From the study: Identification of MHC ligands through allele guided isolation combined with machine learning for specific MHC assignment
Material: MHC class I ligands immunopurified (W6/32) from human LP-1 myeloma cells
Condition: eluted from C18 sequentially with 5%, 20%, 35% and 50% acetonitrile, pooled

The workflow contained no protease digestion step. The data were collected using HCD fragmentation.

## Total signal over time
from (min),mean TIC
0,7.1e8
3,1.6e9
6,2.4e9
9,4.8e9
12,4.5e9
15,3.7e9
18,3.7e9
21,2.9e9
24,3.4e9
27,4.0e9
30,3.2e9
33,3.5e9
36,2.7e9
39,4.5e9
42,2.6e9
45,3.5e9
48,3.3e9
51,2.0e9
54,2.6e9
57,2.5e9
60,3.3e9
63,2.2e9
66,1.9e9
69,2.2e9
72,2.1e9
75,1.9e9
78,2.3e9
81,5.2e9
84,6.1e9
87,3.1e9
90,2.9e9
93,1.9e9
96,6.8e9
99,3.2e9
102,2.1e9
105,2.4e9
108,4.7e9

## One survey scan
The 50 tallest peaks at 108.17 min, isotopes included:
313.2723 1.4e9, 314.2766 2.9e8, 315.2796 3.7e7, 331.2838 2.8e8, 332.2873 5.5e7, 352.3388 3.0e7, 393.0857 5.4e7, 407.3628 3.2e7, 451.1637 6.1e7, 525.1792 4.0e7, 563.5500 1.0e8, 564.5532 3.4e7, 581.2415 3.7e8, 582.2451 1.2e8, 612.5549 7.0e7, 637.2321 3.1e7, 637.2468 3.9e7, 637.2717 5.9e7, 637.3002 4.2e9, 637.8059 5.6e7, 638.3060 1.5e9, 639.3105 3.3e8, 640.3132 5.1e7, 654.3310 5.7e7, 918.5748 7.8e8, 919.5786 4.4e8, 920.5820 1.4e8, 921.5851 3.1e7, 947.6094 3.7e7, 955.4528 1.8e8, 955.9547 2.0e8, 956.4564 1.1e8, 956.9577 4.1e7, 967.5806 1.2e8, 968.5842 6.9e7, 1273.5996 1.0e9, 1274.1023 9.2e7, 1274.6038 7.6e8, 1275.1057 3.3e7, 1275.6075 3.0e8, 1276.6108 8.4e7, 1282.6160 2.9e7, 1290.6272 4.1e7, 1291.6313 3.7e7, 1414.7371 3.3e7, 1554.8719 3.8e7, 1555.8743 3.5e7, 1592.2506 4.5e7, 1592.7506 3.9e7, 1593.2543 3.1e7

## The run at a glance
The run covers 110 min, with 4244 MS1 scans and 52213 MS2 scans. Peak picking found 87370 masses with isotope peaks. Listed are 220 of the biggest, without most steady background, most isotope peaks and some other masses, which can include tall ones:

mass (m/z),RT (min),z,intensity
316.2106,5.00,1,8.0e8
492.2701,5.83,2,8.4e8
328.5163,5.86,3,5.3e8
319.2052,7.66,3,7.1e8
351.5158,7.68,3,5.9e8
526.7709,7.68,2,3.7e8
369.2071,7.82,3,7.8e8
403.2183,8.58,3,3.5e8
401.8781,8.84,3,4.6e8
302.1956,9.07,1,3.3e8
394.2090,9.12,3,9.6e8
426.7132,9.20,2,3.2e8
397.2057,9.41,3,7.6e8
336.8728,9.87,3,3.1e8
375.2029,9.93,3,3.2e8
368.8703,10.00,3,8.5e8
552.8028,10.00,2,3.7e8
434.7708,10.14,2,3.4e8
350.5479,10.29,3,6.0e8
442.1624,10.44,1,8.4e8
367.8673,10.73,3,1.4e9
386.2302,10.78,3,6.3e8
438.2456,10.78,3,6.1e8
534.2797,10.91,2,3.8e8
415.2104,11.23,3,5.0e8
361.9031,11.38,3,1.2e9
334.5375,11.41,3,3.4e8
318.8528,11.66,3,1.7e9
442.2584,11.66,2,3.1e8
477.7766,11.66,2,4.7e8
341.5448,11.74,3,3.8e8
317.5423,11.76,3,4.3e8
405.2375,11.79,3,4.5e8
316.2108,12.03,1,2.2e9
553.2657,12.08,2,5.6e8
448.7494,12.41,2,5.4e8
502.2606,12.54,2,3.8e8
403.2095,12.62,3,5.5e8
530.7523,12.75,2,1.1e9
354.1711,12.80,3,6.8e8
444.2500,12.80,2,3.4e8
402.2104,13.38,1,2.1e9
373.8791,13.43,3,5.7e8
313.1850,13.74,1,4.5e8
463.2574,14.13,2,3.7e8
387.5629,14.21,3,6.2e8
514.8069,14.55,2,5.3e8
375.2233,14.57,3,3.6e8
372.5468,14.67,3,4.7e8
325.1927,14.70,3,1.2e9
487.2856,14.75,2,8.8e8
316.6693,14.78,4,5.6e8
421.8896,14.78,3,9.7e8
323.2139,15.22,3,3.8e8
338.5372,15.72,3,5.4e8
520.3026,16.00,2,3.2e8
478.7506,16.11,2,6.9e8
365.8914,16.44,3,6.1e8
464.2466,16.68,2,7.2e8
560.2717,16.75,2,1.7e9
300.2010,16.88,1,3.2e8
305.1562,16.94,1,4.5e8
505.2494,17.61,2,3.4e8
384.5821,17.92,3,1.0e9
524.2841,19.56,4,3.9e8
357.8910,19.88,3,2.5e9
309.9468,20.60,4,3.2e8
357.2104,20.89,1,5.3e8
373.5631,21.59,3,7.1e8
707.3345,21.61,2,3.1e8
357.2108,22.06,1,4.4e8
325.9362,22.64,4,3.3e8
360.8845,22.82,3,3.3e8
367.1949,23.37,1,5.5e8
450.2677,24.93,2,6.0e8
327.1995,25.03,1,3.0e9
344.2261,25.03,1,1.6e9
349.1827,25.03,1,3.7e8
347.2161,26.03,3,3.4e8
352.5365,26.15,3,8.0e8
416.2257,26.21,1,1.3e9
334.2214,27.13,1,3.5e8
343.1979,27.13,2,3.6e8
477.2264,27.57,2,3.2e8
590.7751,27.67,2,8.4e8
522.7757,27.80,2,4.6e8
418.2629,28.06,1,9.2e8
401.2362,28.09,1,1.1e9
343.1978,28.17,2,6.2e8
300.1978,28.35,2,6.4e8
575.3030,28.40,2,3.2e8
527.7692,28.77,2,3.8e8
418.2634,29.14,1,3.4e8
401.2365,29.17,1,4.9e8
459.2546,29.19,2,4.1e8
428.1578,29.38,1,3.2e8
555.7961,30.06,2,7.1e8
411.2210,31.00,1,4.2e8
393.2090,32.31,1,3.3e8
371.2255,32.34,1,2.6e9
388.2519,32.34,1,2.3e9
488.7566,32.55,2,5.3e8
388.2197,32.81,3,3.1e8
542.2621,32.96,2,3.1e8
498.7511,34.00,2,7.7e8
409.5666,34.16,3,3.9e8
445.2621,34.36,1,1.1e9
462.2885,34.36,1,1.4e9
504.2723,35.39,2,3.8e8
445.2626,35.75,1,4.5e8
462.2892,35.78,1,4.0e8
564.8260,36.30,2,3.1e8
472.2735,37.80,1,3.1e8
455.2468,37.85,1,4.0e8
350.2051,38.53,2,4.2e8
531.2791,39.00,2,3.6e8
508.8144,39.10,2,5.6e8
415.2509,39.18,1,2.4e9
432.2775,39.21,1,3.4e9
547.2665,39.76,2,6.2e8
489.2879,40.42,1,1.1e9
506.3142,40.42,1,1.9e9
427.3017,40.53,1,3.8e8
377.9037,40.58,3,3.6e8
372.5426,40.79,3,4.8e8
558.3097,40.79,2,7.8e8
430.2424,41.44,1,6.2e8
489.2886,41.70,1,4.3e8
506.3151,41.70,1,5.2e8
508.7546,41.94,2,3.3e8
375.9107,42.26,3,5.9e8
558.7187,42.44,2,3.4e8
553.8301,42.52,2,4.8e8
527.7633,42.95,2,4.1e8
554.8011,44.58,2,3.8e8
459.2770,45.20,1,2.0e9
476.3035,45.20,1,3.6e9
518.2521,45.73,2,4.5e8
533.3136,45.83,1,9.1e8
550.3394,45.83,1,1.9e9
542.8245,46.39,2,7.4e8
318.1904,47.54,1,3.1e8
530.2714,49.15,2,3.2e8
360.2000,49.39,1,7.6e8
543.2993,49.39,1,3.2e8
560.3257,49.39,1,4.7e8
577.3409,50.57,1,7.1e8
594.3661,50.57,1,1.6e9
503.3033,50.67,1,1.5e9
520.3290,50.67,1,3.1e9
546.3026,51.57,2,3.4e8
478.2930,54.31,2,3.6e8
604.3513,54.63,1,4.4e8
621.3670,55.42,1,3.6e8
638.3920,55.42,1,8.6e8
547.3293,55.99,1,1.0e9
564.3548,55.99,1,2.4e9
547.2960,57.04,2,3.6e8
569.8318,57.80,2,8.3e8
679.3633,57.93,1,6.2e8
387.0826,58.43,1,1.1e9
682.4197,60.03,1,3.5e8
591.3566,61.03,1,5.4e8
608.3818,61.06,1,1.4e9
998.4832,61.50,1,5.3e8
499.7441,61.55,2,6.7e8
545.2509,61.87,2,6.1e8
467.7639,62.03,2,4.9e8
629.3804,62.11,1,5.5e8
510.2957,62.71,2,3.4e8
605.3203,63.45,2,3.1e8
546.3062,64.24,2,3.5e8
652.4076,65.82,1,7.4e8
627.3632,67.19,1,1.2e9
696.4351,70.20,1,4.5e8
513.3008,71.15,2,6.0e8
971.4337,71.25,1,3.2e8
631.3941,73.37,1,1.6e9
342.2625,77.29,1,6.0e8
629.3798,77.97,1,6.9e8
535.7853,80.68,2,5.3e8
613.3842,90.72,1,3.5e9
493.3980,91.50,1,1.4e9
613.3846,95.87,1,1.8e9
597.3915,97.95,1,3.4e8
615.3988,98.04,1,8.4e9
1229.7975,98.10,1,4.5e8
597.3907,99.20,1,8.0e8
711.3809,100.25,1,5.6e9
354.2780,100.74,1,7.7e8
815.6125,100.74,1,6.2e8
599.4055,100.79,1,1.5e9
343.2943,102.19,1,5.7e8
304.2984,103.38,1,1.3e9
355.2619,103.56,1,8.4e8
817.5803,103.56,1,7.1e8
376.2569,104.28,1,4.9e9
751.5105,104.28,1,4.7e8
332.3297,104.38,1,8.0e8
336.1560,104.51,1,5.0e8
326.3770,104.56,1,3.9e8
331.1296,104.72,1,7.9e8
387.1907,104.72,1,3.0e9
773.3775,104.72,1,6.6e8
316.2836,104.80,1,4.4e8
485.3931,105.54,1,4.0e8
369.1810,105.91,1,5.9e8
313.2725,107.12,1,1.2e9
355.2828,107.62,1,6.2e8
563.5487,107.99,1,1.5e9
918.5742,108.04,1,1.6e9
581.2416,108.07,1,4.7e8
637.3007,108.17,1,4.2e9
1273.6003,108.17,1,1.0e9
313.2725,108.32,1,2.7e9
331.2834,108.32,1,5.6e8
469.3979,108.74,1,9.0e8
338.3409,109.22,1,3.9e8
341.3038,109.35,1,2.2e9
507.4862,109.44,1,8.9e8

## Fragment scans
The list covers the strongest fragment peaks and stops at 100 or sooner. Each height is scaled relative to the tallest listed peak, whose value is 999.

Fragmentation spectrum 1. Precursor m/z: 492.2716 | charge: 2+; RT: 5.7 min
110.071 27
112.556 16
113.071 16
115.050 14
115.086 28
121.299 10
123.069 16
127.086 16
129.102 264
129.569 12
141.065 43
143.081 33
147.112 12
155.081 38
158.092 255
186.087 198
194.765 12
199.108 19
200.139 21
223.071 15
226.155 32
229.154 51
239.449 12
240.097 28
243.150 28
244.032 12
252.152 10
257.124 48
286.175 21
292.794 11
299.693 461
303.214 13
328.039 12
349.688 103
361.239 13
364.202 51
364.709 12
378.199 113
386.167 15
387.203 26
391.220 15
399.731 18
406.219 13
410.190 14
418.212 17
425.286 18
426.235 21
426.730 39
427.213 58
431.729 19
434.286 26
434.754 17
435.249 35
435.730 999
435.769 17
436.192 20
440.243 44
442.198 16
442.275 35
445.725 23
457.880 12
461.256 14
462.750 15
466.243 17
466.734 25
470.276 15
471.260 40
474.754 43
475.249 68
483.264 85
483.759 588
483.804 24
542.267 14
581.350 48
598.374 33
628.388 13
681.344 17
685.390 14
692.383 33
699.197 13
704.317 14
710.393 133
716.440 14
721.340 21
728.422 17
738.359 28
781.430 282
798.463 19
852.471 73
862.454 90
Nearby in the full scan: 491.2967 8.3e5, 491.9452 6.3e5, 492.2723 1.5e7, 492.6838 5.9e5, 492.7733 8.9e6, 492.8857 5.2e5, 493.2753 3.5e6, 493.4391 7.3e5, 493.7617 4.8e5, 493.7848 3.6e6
Annotated peaks: 483.759 [precursor-NH3++]; 299.693 [y5++]; 781.430 [y7-NH3]; 158.092 [a2]; 186.087 [b2]; 710.393 [y6-NH3]; 378.199 [b7++]; 349.688 [b6++]; 483.264 [precursor-H2O++]; 852.471 [y8-NH3]; 229.154 [y2]; 581.350 [y5-NH3]; 257.124 [b3]; 155.081 [internal GP]; 442.275 [y4]; 435.249 [y8++]; 598.374 [y5]; 143.081 [internal AA]; 738.359 [b7-NH3]; 115.086 [internal AA-CO]; 240.097 [b3-NH3]; 286.175 [y3]; 798.463 [y7]; 399.731 [y7++]; 418.212 [b8-NH3++]; 681.344 [b6-NH3]; 127.086 [internal GP-CO]; 386.167 [b4]; 391.220 [y7-NH3++]; 542.267 [b5]
Interpretation: NAAERRGPL
Match probability: 99%
From: HLA class II histocompatibility antigen, DR alpha chain (HLA-DRA, P01903)

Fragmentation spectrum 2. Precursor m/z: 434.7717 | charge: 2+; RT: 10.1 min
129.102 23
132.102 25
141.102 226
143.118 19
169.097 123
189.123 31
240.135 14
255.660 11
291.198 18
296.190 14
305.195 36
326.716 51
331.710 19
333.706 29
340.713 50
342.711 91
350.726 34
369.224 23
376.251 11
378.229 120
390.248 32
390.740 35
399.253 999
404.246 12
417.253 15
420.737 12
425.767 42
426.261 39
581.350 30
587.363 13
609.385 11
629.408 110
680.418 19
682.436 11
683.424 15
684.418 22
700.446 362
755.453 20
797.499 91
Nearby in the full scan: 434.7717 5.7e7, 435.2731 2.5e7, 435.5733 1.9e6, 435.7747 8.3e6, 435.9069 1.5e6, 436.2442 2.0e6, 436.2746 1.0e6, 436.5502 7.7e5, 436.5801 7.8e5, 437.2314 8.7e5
Annotated peaks: 399.253 [y8++]; 700.446 [y7]; 141.102 [a2]; 169.097 [b2]; 629.408 [y6]; 797.499 [y8]; 340.713 [b7++]; 425.767 [precursor-H2O++]; 426.261 [precursor-NH3++]; 390.740 [y8-NH3++]; 350.726 [y7++]; 189.123 [y2]; 581.350 [b6]; 132.102 [y1]; 369.224 [b8++]; 331.710 [b7-H2O++]; 680.418 [b7]; 683.424 [y7-NH3]; 240.135 [b3]; 609.385 [internal PAGRKV]
Interpretation: APAGRKVGL
Match probability: 99%
From: Large ribosomal subunit protein uL2 (RPL8, P62917)

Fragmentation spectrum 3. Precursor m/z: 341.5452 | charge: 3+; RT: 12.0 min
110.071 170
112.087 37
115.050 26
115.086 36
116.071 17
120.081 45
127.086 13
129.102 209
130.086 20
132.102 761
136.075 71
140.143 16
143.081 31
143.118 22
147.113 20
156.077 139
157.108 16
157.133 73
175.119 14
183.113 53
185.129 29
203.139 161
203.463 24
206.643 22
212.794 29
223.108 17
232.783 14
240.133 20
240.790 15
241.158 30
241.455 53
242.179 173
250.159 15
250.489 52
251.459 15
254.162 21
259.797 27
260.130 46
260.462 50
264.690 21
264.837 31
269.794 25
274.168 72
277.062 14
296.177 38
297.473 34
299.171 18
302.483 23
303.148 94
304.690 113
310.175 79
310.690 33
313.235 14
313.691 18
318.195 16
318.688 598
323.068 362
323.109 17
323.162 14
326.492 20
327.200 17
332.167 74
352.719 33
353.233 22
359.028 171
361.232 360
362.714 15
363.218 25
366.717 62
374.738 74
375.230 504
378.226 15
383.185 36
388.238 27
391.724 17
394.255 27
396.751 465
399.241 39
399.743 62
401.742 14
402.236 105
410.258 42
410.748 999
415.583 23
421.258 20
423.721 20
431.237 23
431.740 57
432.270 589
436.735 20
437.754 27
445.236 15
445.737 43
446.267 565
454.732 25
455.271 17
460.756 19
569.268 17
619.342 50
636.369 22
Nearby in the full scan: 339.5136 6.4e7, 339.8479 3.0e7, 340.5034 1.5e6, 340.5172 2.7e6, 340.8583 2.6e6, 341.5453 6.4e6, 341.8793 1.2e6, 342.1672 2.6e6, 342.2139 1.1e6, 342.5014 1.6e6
Annotated peaks: 410.748 [b7++]; 132.102 [y1]; 318.688 [b5++]; 446.267 [b8++]; 375.230 [b6++]; 110.071 [imm. H]; 203.139 [y2]; 402.236 [b7-NH3++]; 310.175 [b5-NH3++]; 366.717 [b6-NH3++]; 619.342 [b5-NH3]; 120.081 [b2-NH3++]; 112.087 [imm. R-NH3]; 115.086 [internal AA-CO]; 143.081 [internal AA]; 185.129 [y2-H2O]; 437.754 [b8-NH3++]; 206.643 [b3++]; 636.369 [b5]; 250.159 [b4++]; 401.742 [b7-H2O++]
Interpretation: RVRSHLAAL
Match probability: 99%
From: Basigin (BSG, P35613)

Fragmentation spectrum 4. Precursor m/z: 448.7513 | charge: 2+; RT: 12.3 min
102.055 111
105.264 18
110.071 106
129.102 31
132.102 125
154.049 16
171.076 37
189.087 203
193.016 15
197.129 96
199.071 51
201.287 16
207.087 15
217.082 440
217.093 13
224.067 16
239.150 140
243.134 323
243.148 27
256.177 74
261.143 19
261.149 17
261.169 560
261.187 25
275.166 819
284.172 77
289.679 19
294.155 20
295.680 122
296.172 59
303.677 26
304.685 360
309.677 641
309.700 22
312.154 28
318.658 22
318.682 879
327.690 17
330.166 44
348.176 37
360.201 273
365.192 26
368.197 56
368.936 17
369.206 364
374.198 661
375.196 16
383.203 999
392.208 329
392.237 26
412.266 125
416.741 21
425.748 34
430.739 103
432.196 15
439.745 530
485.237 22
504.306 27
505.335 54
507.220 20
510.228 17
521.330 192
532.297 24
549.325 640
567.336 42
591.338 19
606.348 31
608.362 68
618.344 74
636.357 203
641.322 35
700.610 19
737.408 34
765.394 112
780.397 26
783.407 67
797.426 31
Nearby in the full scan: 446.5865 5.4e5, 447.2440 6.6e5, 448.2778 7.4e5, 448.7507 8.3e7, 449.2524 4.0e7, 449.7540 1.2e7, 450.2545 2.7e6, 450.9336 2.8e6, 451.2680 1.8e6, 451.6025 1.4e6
Annotated peaks: 383.203 [b7++]; 318.682 [b6++]; 275.166 [b5++]; 374.198 [b7-H2O++]; 309.677 [b6-H2O++]; 549.325 [b5]; 439.745 [precursor-H2O++]; 217.082 [internal SE]; 243.134 [y2-H2O]; 189.087 [internal SE-CO]; 636.357 [b6]; 521.330 [a5]; 239.150 [b2-NH3]; 412.266 [b4]; 132.102 [y1]; 765.394 [b7]; 102.055 [imm. E]; 110.071 [imm. H]; 618.344 [b6-H2O]; 256.177 [b2]; 608.362 [a6]; 199.071 [internal SE-H2O]; 330.166 [y3-H2O]; 348.176 [y3]; 641.322 [y6]; 737.408 [a7]; 797.426 [y7]; 780.397 [y7-NH3]; 532.297 [b5-NH3]; 485.237 [y4]; 294.155 [internal VGH]; 261.143 [y2]
Interpretation: VRVGHSEL
Match probability: 99%
From: V-type proton ATPase catalytic subunit A (ATP6V1A, P38606)

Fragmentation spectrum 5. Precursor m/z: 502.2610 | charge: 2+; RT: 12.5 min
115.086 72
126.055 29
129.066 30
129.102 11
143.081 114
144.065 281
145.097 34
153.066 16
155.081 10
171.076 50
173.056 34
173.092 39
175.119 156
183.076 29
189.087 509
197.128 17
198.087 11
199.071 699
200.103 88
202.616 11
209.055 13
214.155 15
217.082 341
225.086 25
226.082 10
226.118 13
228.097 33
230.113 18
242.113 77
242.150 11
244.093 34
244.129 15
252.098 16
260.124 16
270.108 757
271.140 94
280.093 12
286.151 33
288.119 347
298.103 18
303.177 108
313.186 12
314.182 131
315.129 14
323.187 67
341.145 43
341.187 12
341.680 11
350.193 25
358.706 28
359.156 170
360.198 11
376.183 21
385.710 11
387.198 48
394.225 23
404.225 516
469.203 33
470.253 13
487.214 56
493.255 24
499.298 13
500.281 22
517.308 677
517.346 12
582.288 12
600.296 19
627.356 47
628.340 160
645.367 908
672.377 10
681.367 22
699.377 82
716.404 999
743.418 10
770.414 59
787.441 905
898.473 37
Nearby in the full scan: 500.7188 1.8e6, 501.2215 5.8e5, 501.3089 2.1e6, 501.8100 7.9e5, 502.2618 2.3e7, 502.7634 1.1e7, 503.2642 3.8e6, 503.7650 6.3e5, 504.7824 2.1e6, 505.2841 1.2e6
Annotated peaks: 716.404 [y6]; 645.367 [y5]; 787.441 [y7]; 270.108 [b3-H2O]; 199.071 [b2-H2O]; 517.308 [y4]; 404.225 [y3]; 189.087 [a2]; 288.119 [b3]; 217.082 [b2]; 359.156 [b4]; 628.340 [y5-NH3]; 175.119 [y1]; 314.182 [y5-H2O++]; 143.081 [internal AA]; 303.177 [y2]; 271.140 [internal AAQ]; 200.103 [internal AQ]; 699.377 [y6-NH3]; 115.086 [internal AA-CO]; 323.187 [y5++]; 770.414 [y7-NH3]; 487.214 [b5]; 387.198 [y3-NH3]; 627.356 [y5-H2O]; 341.145 [b4-H2O]; 173.092 [internal TA]; 145.097 [internal TA-CO]; 286.151 [y2-NH3]; 469.203 [b5-H2O]; 358.706 [y6++]; 350.193 [y6-NH3++]; 493.255 [precursor-H2O++]; 394.225 [y7++]; 500.281 [y4-NH3]; 600.296 [b6]; 230.113 [internal TQ]; 260.124 [a3]; 214.155 [internal QI-CO]; 244.129 [internal TAA]; 499.298 [y4-H2O]; 226.118 [internal TAA-H2O]; 313.186 [internal AQI]; 582.288 [b6-H2O]; 385.710 [y7-NH3++]; 242.150 [internal QI]; 155.081 [internal TA-H2O]
Interpretation: DTAAQITQR
Match probability: 99%
From: HLA class I histocompatibility antigen, B alpha chain (HLA-B, P01889) (or a close relative)

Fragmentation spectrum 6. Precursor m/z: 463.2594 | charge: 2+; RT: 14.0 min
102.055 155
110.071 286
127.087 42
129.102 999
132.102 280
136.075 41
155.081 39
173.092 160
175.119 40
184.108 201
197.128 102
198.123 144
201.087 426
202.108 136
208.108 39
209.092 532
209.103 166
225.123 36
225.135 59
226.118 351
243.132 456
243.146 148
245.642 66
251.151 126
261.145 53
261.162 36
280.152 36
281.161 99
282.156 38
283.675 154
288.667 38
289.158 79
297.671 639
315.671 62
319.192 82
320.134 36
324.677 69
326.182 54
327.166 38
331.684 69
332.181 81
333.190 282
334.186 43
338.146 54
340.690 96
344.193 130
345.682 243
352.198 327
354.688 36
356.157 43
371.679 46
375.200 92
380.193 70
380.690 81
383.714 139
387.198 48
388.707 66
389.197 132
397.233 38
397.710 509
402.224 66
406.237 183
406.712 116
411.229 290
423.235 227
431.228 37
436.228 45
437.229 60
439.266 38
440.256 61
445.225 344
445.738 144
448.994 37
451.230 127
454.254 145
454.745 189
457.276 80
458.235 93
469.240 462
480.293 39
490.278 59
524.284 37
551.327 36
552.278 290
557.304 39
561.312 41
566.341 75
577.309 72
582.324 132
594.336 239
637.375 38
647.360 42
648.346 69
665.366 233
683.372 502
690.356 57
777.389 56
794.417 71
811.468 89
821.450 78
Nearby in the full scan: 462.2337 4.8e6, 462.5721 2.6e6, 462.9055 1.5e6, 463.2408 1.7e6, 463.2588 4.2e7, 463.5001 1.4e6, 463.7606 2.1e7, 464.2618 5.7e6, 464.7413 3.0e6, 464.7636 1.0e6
Annotated peaks: 297.671 [b5++]; 397.710 [b7++]; 683.372 [y6]; 469.240 [y4]; 243.132 [y2-H2O]; 201.087 [internal AE]; 226.118 [b2-NH3]; 352.198 [internal TIH]; 110.071 [imm. H]; 333.190 [b6++]; 132.102 [y1]; 594.336 [b5]; 665.366 [b6]; 423.235 [internal TIHA]; 454.745 [precursor-NH3++]; 406.237 [y7++]; 209.103 [internal HA]; 173.092 [internal AE-CO]; 102.055 [imm. E]; 243.146 [b2]; 454.254 [precursor-H2O++]; 389.197 [b7-NH3++]; 582.324 [y5]; 344.193 [b3]; 451.230 [y4-H2O]; 251.151 [internal IH]; 811.468 [y7]; 332.181 [y3]; 457.276 [b4]; 289.158 [b5-NH3++]; 566.341 [a5]; 577.309 [b5-NH3]; 794.417 [b7]; 324.677 [b6-NH3++]; 648.346 [b6-NH3]; 388.707 [b7-H2O++]; 225.135 [b2-H2O]; 777.389 [b7-NH3]; 338.146 [internal HAE]; 326.182 [b3-H2O]; 261.145 [y2]; 334.186 [internal TIH-H2O]; 647.360 [b6-H2O]; 480.293 [internal KTIH]; 439.266 [b4-H2O]; 397.233 [y7-H2O++]; 637.375 [a6]; 288.667 [b5-H2O++]; 327.166 [b3-NH3]; 320.134 [internal HAE-H2O]
Interpretation: NKTIHAEL
Match probability: 99%
From: Peptidyl-prolyl cis-trans isomerase FKBP8 (FKBP8, Q14318)

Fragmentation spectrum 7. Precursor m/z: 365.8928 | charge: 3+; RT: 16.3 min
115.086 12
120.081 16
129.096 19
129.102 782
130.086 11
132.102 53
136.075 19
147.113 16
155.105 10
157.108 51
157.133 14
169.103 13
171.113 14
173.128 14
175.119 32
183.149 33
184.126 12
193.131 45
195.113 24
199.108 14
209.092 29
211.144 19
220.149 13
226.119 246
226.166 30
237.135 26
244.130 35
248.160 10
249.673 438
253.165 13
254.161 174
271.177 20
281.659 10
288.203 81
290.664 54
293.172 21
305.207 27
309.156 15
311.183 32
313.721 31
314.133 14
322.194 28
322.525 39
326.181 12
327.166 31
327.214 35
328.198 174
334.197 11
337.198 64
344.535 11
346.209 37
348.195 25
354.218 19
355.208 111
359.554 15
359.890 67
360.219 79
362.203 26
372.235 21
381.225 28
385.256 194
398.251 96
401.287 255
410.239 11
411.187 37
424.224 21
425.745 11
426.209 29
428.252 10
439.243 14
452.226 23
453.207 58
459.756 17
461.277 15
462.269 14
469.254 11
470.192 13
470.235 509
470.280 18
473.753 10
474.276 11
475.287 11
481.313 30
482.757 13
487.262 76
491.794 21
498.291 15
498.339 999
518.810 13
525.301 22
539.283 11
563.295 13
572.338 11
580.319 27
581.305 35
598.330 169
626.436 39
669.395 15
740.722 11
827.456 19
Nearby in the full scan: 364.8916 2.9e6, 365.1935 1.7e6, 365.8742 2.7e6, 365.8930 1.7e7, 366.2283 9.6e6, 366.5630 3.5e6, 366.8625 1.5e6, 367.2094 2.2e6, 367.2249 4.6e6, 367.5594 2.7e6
Annotated peaks: 498.339 [y4]; 470.235 [b4]; 249.673 [y4++]; 401.287 [y3]; 254.161 [b2]; 598.330 [b5]; 355.208 [b3]; 288.203 [y2]; 360.219 [precursor-NH3+++]; 359.890 [precursor-H2O+++]; 337.198 [b3-H2O]; 453.207 [b4-NH3]; 290.664 [b5-H2O++]; 132.102 [y1]; 626.436 [y5]; 327.214 [a3]; 581.305 [b5-NH3]; 244.130 [internal DK]; 183.149 [internal PL-CO]; 313.721 [y5++]; 481.313 [y4-NH3]; 226.166 [a2]; 580.319 [b5-H2O]; 305.207 [y5-NH3++]; 237.135 [b2-NH3]; 348.195 [b6++]; 452.226 [b4-H2O]; 271.177 [y2-NH3]; 211.144 [internal PL]; 470.280 [y8++]; 461.277 [y8-H2O++]; 199.108 [internal PT]; 171.113 [internal PT-CO]; 314.133 [internal PTD]; 169.103 [b3-H2O++]; 474.276 [b8-NH3++]; 539.283 [internal PTDKP]
Interpretation: RPTDKPLRL
Match probability: 99%
From: Elongation factor 1-alpha 1 (EEF1A1, P68104) (or a close relative)

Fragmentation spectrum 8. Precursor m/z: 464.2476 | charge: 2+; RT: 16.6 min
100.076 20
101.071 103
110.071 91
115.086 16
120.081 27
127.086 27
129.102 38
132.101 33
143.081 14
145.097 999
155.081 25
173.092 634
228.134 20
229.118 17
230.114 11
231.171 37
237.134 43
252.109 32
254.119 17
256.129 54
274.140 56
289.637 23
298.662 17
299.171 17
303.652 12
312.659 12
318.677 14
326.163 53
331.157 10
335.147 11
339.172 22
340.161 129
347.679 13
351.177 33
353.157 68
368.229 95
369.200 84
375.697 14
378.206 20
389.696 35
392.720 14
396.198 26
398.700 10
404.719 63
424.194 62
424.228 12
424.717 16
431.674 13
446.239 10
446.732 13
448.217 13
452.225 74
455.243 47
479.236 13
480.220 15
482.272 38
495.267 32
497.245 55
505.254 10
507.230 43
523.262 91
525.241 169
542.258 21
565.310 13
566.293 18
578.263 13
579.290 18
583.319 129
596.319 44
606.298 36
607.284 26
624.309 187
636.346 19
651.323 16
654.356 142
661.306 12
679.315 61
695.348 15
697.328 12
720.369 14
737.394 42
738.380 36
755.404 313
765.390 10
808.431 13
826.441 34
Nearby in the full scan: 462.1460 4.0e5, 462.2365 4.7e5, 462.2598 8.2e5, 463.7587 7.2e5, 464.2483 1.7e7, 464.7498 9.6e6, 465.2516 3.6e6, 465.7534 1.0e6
Annotated peaks: 145.097 [a2]; 173.092 [b2]; 755.404 [y7]; 654.356 [y6]; 583.319 [y5]; 340.161 [b7-H2O++]; 368.229 [y3]; 110.071 [imm. H]; 369.200 [y7-H2O++]; 452.225 [internal TNHV]; 353.157 [internal TNH]; 404.719 [y8-H2O++]; 424.194 [internal ATNH]; 679.315 [b7-H2O]; 274.140 [b3]; 256.129 [b3-H2O]; 455.243 [precursor-H2O++]; 237.134 [internal HV]; 737.394 [y7-H2O]; 482.272 [y4]; 231.171 [y2]; 738.380 [y7-NH3]; 389.696 [b8-H2O++]; 826.441 [y8]; 351.177 [internal NHV]; 132.101 [y1]; 252.109 [internal NH]; 155.081 [b2-H2O]; 542.258 [b6-H2O]; 378.206 [y7++]; 636.346 [y6-H2O]; 566.293 [y5-NH3]; 318.677 [y6-H2O++]; 808.431 [y8-H2O]; 565.310 [y5-H2O]; 697.328 [b7]; 335.147 [internal TNH-H2O]; 398.700 [b8++]
Interpretation: TATATNHVL
Match probability: 99%
From: ATP-dependent DNA helicase Q1 (RECQL, P46063)

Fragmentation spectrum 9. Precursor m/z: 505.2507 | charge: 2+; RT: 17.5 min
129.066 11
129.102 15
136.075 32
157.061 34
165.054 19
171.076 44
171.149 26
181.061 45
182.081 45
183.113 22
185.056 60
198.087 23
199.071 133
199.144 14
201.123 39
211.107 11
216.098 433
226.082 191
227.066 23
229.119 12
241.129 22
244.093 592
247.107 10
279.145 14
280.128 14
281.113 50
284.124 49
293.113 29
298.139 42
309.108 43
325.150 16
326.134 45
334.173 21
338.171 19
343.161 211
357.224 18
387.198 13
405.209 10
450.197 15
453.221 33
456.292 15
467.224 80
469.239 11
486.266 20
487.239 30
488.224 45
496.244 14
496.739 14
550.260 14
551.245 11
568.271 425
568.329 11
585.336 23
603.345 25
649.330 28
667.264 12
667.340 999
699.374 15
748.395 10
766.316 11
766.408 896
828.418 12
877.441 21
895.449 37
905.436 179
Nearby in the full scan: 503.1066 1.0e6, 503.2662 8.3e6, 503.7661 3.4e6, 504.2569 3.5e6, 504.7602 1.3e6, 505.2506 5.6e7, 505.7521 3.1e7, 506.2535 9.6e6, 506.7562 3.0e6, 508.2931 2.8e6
Annotated peaks: 667.340 [y5]; 766.408 [y6]; 244.093 [b2]; 216.098 [a2]; 568.271 [y4]; 343.161 [b3]; 226.082 [b2-H2O]; 467.224 [y3]; 326.134 [b3-NH3]; 182.081 [y1]; 201.123 [internal VT]; 895.449 [y7]; 136.075 [imm. Y]; 293.113 [y2-H2O]; 649.330 [y5-H2O]; 171.149 [internal VV-CO]; 227.066 [b2-NH3]; 183.113 [internal VT-H2O]; 334.173 [y5++]; 877.441 [y7-H2O]; 486.266 [internal VTRE]; 357.224 [internal VTR]; 325.150 [b3-H2O]; 456.292 [internal VVTR]; 450.197 [y3-NH3]; 699.374 [b6]; 550.260 [y4-H2O]; 496.739 [precursor-NH3++]; 496.244 [precursor-H2O++]; 199.144 [internal VV]; 387.198 [internal TRE]; 828.418 [b7]; 229.119 [internal EV]; 211.107 [internal EV-H2O]; 551.245 [y4-NH3]; 748.395 [y6-H2O]
Interpretation: NEVVTREY
Match probability: 99%
From: Large ribosomal subunit protein eL31 (RPL31, P62899)

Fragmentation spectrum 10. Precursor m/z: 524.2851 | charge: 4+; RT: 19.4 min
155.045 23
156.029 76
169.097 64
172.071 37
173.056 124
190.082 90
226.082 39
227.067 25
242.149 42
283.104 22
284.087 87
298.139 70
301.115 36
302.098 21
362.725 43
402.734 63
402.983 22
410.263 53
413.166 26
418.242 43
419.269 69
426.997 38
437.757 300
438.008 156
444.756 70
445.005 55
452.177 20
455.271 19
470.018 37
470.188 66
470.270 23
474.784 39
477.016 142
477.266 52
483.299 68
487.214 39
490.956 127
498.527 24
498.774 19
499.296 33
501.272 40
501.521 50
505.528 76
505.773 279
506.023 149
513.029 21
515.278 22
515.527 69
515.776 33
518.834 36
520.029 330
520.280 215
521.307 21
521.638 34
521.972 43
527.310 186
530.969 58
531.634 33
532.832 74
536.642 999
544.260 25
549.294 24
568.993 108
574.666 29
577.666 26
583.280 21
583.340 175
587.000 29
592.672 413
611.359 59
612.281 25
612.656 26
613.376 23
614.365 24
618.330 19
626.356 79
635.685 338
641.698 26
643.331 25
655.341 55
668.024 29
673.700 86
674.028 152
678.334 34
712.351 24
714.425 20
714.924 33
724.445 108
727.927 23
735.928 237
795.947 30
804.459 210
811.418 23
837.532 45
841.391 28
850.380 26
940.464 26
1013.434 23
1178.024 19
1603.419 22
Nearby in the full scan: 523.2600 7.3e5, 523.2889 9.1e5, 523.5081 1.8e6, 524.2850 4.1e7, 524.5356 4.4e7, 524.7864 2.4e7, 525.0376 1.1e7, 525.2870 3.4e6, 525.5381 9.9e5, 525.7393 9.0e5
Annotated peaks: 536.642 [b13+++]; 592.672 [b15+++]; 635.685 [b16+++]; 520.029 [precursor-NH3++++]; 735.928 [b12++]; 520.280 [precursor-NH3++++ isotope]; 804.459 [b13++]; 490.956 [b12+++]; 173.056 [y2-NH3]; 568.993 [b14+++]; 724.445 [b6]; 190.082 [y2]; 673.700 [b17+++]; 532.832 [b9++]; 298.139 [internal PAE]; 419.269 [b7++]; 483.299 [b8++]; 470.188 [y5-NH3]; 169.097 [internal PA]; 410.263 [b7-H2O++]; 837.532 [b7]; 362.725 [b6++]; 242.149 [b2]; 474.784 [b8-NH3++]; 487.214 [y5]; 172.071 [y2-H2O]; 301.115 [y3-H2O]; 499.296 [b4]; 795.947 [b13-NH3++]; 850.380 [y8-NH3]; 544.260 [internal YSRH]; 614.365 [b10++]; 1013.434 [y9-NH3]; 302.098 [y3-NH3]; 618.330 [y16+++]
Interpretation: IQRTPKIQVYSRHPAENG
Match probability: 99%
From: Beta-2-microglobulin (B2M, P61769)

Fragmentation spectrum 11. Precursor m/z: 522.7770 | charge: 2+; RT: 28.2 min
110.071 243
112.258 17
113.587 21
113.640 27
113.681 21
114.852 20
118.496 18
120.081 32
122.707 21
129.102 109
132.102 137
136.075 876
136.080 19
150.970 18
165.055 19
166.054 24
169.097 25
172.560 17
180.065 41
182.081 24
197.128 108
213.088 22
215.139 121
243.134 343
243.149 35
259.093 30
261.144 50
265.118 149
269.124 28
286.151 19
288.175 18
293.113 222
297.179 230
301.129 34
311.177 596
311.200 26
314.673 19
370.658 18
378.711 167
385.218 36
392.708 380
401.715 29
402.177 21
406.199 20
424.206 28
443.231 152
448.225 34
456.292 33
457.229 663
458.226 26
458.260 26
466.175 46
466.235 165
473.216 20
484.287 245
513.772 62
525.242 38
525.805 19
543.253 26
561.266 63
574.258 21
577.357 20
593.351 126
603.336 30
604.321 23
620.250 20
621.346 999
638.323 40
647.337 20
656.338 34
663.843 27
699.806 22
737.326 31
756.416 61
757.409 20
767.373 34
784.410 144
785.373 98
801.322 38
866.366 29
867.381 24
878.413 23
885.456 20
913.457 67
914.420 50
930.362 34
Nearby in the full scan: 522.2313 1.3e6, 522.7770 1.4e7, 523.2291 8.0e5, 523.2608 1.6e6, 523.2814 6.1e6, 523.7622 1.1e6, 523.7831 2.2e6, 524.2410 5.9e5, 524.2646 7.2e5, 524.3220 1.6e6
Annotated peaks: 621.346 [b5]; 136.075 [imm. Y]; 457.229 [b7++]; 311.177 [b5++]; 392.708 [b6++]; 243.134 [y2-H2O]; 484.287 [b4]; 110.071 [imm. H]; 293.113 [internal YE]; 265.118 [internal YE-CO]; 784.410 [b6]; 132.102 [y1]; 593.351 [a5]; 913.457 [b7]; 561.266 [y4]; 513.772 [precursor-H2O++]; 756.416 [a6]; 261.144 [y2]; 385.218 [b3]; 301.129 [internal HY]; 448.225 [b7-H2O++]; 456.292 [a4]; 603.336 [b5-H2O]; 424.206 [y3]; 269.124 [b2-NH3]; 458.260 [y7++]; 543.253 [y4-H2O]; 604.321 [b5-NH3]; 406.199 [y3-H2O]; 885.456 [a7]; 286.151 [b2]
Interpretation: ERVVHYEI
Match probability: 99%
From: NADH dehydrogenase [ubiquinone] 1 beta subcomplex subunit 8, mitochondrial (NDUFB8, O95169)

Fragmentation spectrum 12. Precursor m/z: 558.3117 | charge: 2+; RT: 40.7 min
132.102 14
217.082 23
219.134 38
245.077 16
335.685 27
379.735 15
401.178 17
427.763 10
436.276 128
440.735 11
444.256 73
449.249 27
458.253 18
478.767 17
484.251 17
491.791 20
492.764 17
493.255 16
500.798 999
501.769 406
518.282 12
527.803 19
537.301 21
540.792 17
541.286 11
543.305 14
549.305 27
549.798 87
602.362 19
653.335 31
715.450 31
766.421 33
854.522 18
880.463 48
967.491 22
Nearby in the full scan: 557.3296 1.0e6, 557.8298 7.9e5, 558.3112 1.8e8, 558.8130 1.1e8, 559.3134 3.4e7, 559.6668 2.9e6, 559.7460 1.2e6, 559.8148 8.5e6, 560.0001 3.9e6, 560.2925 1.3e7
Annotated peaks: 500.798 [y8++]; 436.276 [y7++]; 549.798 [precursor-NH3++]; 880.463 [b7-NH3]; 219.134 [y2]; 766.421 [b6-NH3]; 653.335 [b5-NH3]; 715.450 [y6]; 449.249 [b7++]; 335.685 [b5++]; 549.305 [precursor-H2O++]; 217.082 [a2]; 967.491 [b8-NH3]; 491.791 [y8-H2O++]; 602.362 [y5]; 854.522 [y7-NH3]; 401.178 [b3]; 484.251 [b8-NH3++]; 492.764 [b8++]; 245.077 [b2]; 132.102 [y1]; 440.735 [b7-NH3++]; 427.763 [y7-NH3++]
Interpretation: DERLRINSL
Match probability: 99%
From: Small ribosomal subunit protein uS14m (MRPS14, O60783)

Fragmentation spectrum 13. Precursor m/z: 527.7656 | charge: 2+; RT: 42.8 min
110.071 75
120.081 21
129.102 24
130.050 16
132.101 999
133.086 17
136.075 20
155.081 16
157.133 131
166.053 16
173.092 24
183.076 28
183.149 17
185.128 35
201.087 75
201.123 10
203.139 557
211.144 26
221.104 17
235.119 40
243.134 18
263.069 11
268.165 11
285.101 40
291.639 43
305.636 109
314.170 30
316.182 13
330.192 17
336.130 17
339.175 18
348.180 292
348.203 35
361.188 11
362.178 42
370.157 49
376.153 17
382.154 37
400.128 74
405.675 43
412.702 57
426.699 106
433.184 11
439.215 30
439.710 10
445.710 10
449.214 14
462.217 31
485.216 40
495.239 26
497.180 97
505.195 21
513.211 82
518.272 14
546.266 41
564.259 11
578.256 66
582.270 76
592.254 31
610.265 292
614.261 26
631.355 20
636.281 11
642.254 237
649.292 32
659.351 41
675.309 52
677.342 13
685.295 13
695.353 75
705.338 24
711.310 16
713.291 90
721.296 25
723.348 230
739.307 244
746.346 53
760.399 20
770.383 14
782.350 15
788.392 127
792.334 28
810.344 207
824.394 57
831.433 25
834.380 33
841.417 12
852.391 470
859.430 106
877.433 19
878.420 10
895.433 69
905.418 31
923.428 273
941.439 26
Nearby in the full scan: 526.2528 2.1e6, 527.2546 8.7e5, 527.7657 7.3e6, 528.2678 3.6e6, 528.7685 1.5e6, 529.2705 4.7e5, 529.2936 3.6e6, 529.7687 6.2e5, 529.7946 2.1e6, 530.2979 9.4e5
Annotated peaks: 132.101 [y1]; 203.139 [y2]; 852.391 [b7]; 610.265 [b5]; 923.428 [b8]; 739.307 [internal PHM(+15.99)DIE]; 723.348 [b6]; 788.392 [b7-CH4SO]; 305.636 [b5++]; 426.699 [b7++]; 859.430 [b8-CH4SO]; 497.180 [internal PHM(+15.99)D]; 513.211 [internal HM(+15.99)DI]; 582.270 [a5]; 201.087 [internal EA]; 110.071 [imm. H]; 695.353 [a6]; 400.128 [internal HM(+15.99)D]; 895.433 [a8]; 824.394 [a7]; 362.178 [b6++]; 659.351 [b6-CH4SO]; 546.266 [b5-CH4SO]; 235.119 [internal PH]; 285.101 [internal HM(+15.99)]; 382.154 [internal PHM(+15.99)]; 185.128 [y2-H2O]; 348.203 [b3]; 834.380 [b7-H2O]; 592.254 [b5-H2O]; 905.418 [b8-H2O]; 462.217 [b8++]; 314.170 [y3-H2O]; 183.076 [internal EA-H2O]; 941.439 [y8]; 211.144 [b2]; 495.239 [b4]; 173.092 [internal EA-CO]; 705.338 [b6-H2O]; 505.195 [internal M(+15.99)DIE]; 243.134 [internal IE]; 183.149 [a2]; 330.192 [b3-H2O]; 376.153 [internal M(+15.99)DI]; 263.069 [internal M(+15.99)D]
Interpretation: IPHM(+15.99)DIEAL
Match probability: 99%
From: Large ribosomal subunit protein uL1 (RPL10A, P62906)

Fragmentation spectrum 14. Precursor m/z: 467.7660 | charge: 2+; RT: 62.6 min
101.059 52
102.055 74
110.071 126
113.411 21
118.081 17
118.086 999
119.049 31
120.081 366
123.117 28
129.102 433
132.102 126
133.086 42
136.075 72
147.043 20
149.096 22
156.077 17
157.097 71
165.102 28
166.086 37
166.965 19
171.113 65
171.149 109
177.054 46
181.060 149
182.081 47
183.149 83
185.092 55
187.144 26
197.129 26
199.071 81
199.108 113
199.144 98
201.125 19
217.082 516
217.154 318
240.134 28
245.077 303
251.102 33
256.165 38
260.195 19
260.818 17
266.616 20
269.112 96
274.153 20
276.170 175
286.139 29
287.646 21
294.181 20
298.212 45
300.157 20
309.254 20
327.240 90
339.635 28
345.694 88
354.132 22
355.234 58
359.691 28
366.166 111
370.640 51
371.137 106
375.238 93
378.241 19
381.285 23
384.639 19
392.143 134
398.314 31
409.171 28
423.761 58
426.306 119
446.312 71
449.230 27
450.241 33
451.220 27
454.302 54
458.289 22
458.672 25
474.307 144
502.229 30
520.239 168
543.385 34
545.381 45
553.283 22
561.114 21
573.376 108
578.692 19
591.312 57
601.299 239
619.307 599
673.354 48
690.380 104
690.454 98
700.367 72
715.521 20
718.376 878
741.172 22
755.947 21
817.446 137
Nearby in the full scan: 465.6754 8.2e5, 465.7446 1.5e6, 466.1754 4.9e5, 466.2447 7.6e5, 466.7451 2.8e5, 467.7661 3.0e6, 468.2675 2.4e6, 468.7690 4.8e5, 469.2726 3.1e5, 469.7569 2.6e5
Annotated peaks: 118.086 [y1]; 718.376 [b6]; 619.307 [b5]; 217.082 [a2]; 120.081 [imm. F]; 217.154 [y2]; 245.077 [b2]; 601.299 [b5-H2O]; 276.170 [internal FK]; 520.239 [b4]; 474.307 [internal FKVV]; 817.446 [b7]; 392.143 [b3]; 426.306 [internal KVVV]; 690.380 [a6]; 199.144 [y2-H2O]; 690.454 [y6]; 375.238 [internal FKV]; 327.240 [internal KVV]; 102.055 [imm. E]; 700.367 [b6-H2O]; 591.312 [a5]; 298.212 [y3-H2O]; 543.385 [y5]; 502.229 [b4-H2O]; 359.691 [b6++]
Interpretation: DEFKVVVV
Match probability: 99%
From: Coatomer subunit gamma-1 (COPG1, Q9Y678) (or a close relative)

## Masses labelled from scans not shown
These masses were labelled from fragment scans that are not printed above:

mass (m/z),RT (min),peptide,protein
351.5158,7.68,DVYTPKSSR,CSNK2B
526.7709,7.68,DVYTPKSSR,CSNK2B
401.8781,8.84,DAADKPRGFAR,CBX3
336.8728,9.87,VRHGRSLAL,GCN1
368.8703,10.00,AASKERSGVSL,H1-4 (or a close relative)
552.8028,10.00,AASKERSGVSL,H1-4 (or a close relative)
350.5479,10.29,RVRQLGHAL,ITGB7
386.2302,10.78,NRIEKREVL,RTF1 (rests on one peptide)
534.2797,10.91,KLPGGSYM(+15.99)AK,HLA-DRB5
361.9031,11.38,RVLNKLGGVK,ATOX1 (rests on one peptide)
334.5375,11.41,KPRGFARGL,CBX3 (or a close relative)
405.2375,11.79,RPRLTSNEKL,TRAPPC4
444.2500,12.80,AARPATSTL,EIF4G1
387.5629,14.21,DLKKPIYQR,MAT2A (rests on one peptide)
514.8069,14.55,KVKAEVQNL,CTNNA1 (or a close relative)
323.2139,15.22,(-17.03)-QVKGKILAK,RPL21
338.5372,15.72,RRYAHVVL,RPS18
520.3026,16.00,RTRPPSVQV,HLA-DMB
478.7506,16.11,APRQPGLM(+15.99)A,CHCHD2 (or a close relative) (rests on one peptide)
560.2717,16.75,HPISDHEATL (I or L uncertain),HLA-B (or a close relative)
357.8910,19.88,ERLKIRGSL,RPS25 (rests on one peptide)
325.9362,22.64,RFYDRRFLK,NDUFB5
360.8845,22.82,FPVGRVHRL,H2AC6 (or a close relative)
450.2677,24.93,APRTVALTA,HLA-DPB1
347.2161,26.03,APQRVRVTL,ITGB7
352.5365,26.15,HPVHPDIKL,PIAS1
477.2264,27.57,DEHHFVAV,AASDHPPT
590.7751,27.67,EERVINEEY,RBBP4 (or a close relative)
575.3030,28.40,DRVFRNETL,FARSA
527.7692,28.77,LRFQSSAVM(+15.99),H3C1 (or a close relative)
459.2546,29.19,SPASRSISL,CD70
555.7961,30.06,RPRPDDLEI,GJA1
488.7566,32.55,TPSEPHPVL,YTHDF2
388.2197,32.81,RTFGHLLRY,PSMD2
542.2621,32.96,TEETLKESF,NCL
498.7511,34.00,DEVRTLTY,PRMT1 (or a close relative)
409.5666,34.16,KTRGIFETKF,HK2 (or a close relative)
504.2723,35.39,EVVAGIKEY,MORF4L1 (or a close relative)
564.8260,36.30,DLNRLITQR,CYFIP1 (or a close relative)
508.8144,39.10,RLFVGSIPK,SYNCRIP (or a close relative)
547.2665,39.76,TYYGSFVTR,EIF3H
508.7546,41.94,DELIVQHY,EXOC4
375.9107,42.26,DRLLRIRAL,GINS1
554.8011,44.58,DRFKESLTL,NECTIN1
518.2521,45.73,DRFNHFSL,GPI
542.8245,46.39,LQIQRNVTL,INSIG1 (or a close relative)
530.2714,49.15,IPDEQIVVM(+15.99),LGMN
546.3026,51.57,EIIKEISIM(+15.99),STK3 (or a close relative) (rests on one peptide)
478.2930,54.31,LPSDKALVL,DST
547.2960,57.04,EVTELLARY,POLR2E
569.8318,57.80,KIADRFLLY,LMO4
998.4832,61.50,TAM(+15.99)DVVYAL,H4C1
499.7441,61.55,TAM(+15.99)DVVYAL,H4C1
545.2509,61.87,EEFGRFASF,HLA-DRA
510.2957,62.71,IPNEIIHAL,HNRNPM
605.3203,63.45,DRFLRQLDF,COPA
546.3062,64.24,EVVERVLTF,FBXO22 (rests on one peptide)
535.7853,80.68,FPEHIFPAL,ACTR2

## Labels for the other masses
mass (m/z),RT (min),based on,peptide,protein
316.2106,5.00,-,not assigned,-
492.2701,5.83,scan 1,NAAERRGPL,HLA-DRA
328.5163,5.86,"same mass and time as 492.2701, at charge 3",NAAERRGPL,HLA-DRA
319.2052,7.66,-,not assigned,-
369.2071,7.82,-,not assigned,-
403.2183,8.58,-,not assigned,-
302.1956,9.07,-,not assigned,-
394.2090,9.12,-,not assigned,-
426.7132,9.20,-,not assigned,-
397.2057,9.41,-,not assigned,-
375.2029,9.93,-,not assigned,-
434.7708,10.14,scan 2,APAGRKVGL,RPL8
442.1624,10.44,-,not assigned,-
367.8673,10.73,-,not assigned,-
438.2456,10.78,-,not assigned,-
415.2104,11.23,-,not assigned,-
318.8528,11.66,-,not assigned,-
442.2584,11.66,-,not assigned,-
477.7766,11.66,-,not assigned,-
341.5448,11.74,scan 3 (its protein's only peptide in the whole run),RVRSHLAAL,BSG (rests on one peptide)
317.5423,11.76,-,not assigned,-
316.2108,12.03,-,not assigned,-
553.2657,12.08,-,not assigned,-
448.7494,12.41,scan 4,VRVGHSEL,ATP6V1A
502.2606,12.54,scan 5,DTAAQITQR,HLA-B (or a close relative)
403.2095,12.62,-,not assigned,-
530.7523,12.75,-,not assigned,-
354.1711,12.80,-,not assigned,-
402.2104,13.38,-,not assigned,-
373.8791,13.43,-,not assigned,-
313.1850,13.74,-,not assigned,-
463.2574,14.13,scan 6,NKTIHAEL,FKBP8
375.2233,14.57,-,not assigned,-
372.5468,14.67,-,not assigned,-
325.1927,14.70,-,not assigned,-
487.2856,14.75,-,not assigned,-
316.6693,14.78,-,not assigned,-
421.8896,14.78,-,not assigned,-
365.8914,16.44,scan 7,RPTDKPLRL,EEF1A1 (or a close relative)
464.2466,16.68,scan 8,TATATNHVL,RECQL
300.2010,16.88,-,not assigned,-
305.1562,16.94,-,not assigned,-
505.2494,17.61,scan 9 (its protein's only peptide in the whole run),NEVVTREY,RPL31 (rests on one peptide)
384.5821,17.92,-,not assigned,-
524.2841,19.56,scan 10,IQRTPKIQVYSRHPAENG,B2M
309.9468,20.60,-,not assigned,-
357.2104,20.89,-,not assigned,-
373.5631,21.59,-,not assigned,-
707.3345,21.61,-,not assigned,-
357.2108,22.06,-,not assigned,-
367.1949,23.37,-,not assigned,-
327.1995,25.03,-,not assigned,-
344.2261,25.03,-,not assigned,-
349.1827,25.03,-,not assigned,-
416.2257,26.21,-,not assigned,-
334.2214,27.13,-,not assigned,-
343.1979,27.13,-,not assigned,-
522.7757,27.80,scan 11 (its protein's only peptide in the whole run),ERVVHYEI,NDUFB8 (rests on one peptide)
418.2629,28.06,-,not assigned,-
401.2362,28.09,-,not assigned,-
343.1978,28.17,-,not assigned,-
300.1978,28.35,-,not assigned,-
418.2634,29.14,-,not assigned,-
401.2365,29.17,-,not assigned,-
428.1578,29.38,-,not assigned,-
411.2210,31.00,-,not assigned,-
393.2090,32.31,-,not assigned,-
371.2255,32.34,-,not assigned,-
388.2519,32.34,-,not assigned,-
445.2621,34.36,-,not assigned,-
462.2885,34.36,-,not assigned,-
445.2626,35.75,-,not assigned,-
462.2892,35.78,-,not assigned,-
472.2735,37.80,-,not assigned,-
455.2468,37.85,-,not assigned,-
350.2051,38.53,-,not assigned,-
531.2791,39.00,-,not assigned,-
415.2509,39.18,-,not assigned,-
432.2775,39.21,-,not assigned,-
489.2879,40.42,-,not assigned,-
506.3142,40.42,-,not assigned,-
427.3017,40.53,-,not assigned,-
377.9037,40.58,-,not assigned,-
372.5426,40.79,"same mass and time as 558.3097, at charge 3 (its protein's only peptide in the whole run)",DERLRINSL,MRPS14 (rests on one peptide)
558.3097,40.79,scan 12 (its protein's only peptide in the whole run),DERLRINSL,MRPS14 (rests on one peptide)
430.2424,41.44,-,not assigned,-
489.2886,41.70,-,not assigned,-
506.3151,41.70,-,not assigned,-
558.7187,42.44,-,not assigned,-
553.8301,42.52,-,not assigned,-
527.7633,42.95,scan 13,IPHM(+15.99)DIEAL,RPL10A
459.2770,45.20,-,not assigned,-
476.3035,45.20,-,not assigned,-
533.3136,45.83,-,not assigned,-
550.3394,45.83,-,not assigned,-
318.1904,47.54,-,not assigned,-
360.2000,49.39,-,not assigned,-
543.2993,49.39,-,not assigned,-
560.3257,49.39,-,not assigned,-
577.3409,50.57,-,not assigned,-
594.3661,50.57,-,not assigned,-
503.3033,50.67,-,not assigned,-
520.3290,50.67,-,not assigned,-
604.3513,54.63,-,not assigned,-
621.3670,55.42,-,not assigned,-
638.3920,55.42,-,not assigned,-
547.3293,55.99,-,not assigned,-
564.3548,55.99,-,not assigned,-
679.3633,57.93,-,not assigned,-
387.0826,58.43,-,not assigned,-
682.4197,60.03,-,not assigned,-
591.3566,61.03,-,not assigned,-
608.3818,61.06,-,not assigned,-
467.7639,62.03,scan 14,DEFKVVVV,COPG1 (or a close relative)
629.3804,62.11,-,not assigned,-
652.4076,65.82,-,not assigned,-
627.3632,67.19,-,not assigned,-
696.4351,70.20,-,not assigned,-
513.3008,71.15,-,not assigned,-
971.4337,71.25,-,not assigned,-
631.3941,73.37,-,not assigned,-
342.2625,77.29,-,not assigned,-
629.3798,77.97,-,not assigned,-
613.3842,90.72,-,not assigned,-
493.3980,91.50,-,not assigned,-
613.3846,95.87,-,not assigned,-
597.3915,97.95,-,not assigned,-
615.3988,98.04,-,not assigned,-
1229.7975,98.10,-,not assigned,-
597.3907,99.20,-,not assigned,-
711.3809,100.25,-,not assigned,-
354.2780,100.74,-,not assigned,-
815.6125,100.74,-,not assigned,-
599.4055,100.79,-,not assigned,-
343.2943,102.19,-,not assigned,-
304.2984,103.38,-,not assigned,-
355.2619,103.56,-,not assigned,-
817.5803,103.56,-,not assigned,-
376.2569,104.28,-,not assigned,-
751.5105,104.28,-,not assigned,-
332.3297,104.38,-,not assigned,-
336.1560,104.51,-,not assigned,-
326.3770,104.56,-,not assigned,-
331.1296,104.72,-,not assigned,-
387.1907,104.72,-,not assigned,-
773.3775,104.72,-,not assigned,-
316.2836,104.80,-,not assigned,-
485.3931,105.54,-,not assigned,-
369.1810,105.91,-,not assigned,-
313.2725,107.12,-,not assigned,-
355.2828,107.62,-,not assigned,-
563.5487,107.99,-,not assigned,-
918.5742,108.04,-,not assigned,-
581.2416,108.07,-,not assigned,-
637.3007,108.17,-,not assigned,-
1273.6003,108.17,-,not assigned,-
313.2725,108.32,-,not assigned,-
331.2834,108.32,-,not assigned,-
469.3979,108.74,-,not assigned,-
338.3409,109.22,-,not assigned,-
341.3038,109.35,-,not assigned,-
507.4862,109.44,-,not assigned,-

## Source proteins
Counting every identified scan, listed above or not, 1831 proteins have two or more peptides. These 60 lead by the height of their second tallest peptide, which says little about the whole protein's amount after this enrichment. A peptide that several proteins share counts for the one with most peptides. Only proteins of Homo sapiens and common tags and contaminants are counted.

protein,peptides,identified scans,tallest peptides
"HLA class II histocompatibility antigen, DR alpha chain (HLA-DRA, P01903)",39,47,8.4e8 6.1e8 2.8e8
"HLA class I histocompatibility antigen, B alpha chain (HLA-B, P01889)",24,37,1.7e9 3.8e8 7.8e7
"Integrin beta-7 (ITGB7, P26010)",11,14,6.0e8 3.4e8 9.2e7
"Chromobox protein homolog 3 (CBX3, Q13185)",3,3,4.6e8 3.4e8 0
"Coatomer subunit gamma-1 (COPG1, Q9Y678)",7,12,4.9e8 3.3e8 2.7e7
"Beta-2-microglobulin (B2M, P61769)",33,64,3.9e8 2.9e8 2.6e8
"Protein phosphatase inhibitor 2 (PPP1R2, P41236)",6,11,2.9e8 2.5e8 6.3e6
"Fatty acid synthase (FASN, P49327)",26,36,2.7e8 2.3e8 1.4e8
"Cytokine receptor common subunit gamma (IL2RG, P31785)",11,17,2.1e8 2.1e8 4.8e7
"HLA class II histocompatibility antigen, DP beta 1 chain (HLA-DPB1, P04440)",4,5,6.0e8 1.9e8 2.5e6
"Collagen alpha-1(VI) chain (COL6A1, P12109)",10,17,2.0e8 1.8e8 7.8e7
"Ribonucleoside-diphosphate reductase subunit M2 (RRM2, P31350)",7,8,2.7e8 1.7e8 2.8e7
"Heterogeneous nuclear ribonucleoprotein M (HNRNPM, P52272)",5,6,3.4e8 1.7e8 1.3e7
"Nicotinamide phosphoribosyltransferase (NAMPT, P43490)",6,8,1.9e8 1.6e8 8.9e6
"Protein arginine N-methyltransferase 1 (PRMT1, Q99873)",2,5,7.7e8 1.6e8
"DNA-dependent protein kinase catalytic subunit (PRKDC, P78527)",20,25,2.4e8 1.4e8 1.1e8
"Cell cycle progression protein 1 (CCPG1, Q9ULG6)",5,7,2.1e8 1.4e8 8.5e6
"CD70 antigen (CD70, P32970)",5,7,4.1e8 1.4e8 6.9e6
"Guanine nucleotide-binding protein G(s) subunit alpha isoforms short (GNAS, P63092)",7,11,1.4e8 1.3e8 1.3e8
"Endoplasmin (HSP90B1, P14625)",9,10,2.5e8 1.3e8 1.3e8
"ATP-dependent RNA helicase DDX50 (DDX50, Q9BQ39)",6,10,2.3e8 1.3e8 6.3e6
"Eukaryotic translation initiation factor 3 subunit H (EIF3H, O15372)",2,5,6.2e8 1.3e8
"G1/S-specific cyclin-D3 (CCND3, P30281)",5,8,2.5e8 1.2e8 1.5e7
"Large ribosomal subunit protein uL2 (RPL8, P62917)",4,5,3.4e8 1.2e8 3.0e6
"Protein OS-9 (OS9, Q13438)",2,2,1.4e8 1.2e8
"Cofilin-1 (CFL1, P23528)",26,38,1.1e8 1.1e8 5.4e7
"ATP-dependent RNA helicase DDX19A (DDX19A, Q9NUU7) (or a close relative)",4,7,1.1e8 1.1e8 0
"T-complex protein 1 subunit theta (CCT8, P50990)",3,6,1.5e8 1.1e8 2.9e6
"Transcription elongation factor SPT6 (SUPT6H, Q7KZ85)",5,5,1.1e8 1.1e8 5.8e6
"Septin-7 (SEPTIN7, Q16181)",8,10,1.7e8 1.0e8 4.8e7
"Mediator of RNA polymerase II transcription subunit 12 (MED12, Q93074)",5,9,2.5e8 1.0e8 9.2e6
"Ubiquitin-conjugating enzyme E2 T (UBE2T, Q9NPD8)",2,6,1.5e8 9.9e7
"Casein kinase II subunit beta (CSNK2B, P67870)",7,15,5.9e8 9.8e7 3.5e7
"Signal transducer and activator of transcription 1-alpha/beta (STAT1, P42224)",7,11,4.5e8 8.8e7 3.0e7
"Ras GTPase-activating protein-binding protein 2 (G3BP2, Q9UN86)",3,5,9.0e7 8.8e7 3.1e7
"DNA damage-binding protein 1 (DDB1, Q16531)",9,9,1.0e8 8.7e7 5.3e7
"Myc proto-oncogene protein (MYC, P01106)",4,9,2.9e8 8.5e7 3.0e7
"Heterogeneous nuclear ribonucleoprotein A0 (HNRNPA0, Q13151)",2,4,1.1e8 8.4e7
"Heat shock protein HSP 90-beta (HSP90AB1, P08238)",16,18,1.7e8 8.2e7 2.0e7
"MOB kinase activator 1A (MOB1A, Q9H8S9) (or a close relative)",2,2,1.2e8 8.1e7
"Nuclear factor of activated T-cells, cytoplasmic 1 (NFATC1, O95644)",4,6,2.0e8 7.9e7 4.7e7
"Cytoplasmic FMR1-interacting protein 1 (CYFIP1, Q7L576)",8,9,3.1e8 7.8e7 2.1e7
"Tensin-3 (TNS3, Q68CZ2)",8,12,2.4e8 7.6e7 2.2e7
"Splicing factor 3B subunit 3 (SF3B3, Q15393)",8,12,1.5e8 7.3e7 2.0e7
"Nucleolar transcription factor 1 (UBTF, P17480)",2,3,7.3e7 7.3e7
"Phosphoglycerate mutase 1 (PGAM1, P18669)",7,7,1.4e8 7.1e7 2.9e7
"Actin-related protein 2 (ACTR2, P61160)",5,7,5.3e8 7.0e7 1.2e7
"Serine/threonine-protein kinase pim-2 (PIM2, Q9P1W9)",5,11,1.2e8 6.9e7 3.1e7
"DNA-directed RNA polymerases I and III subunit RPAC1 (POLR1C, O15160)",3,5,3.0e8 6.8e7 1.4e7
"Cold shock domain-containing protein E1 (CSDE1, O75534)",9,12,1.8e8 6.6e7 6.4e7
"Large ribosomal subunit protein eL13 (RPL13, P26373)",9,12,9.1e7 6.4e7 3.3e7
"Glutamine--fructose-6-phosphate aminotransferase [isomerizing] 1 (GFPT1, Q06210)",2,5,7.8e7 6.4e7
"Protein PRRC2C (PRRC2C, Q9Y520)",17,25,1.2e8 6.3e7 5.4e7
"HLA class I histocompatibility antigen, alpha chain F (HLA-F, P30511)",2,3,1.2e8 6.3e7
"Actin, cytoplasmic 2 (ACTG1, P63261) (or a close relative)",25,34,2.9e8 6.2e7 3.4e7
"Cytoplasmic dynein 1 heavy chain 1 (DYNC1H1, Q14204)",17,18,8.8e7 6.2e7 3.9e7
"DNA replication licensing factor MCM2 (MCM2, P49736)",3,6,1.1e8 6.2e7 6.5e6
"Retrotransposon-derived protein PEG10 (PEG10, Q86TG7)",3,15,1.1e8 6.1e7 1.8e6
"Nuclear pore membrane glycoprotein 210 (NUP210, Q8TEM1)",7,7,1.1e8 6.1e7 2.0e7
"Pre-mRNA-splicing factor ATP-dependent RNA helicase PRP16 (DHX38, Q92620)",5,8,1.0e8 6.0e7 1.4e7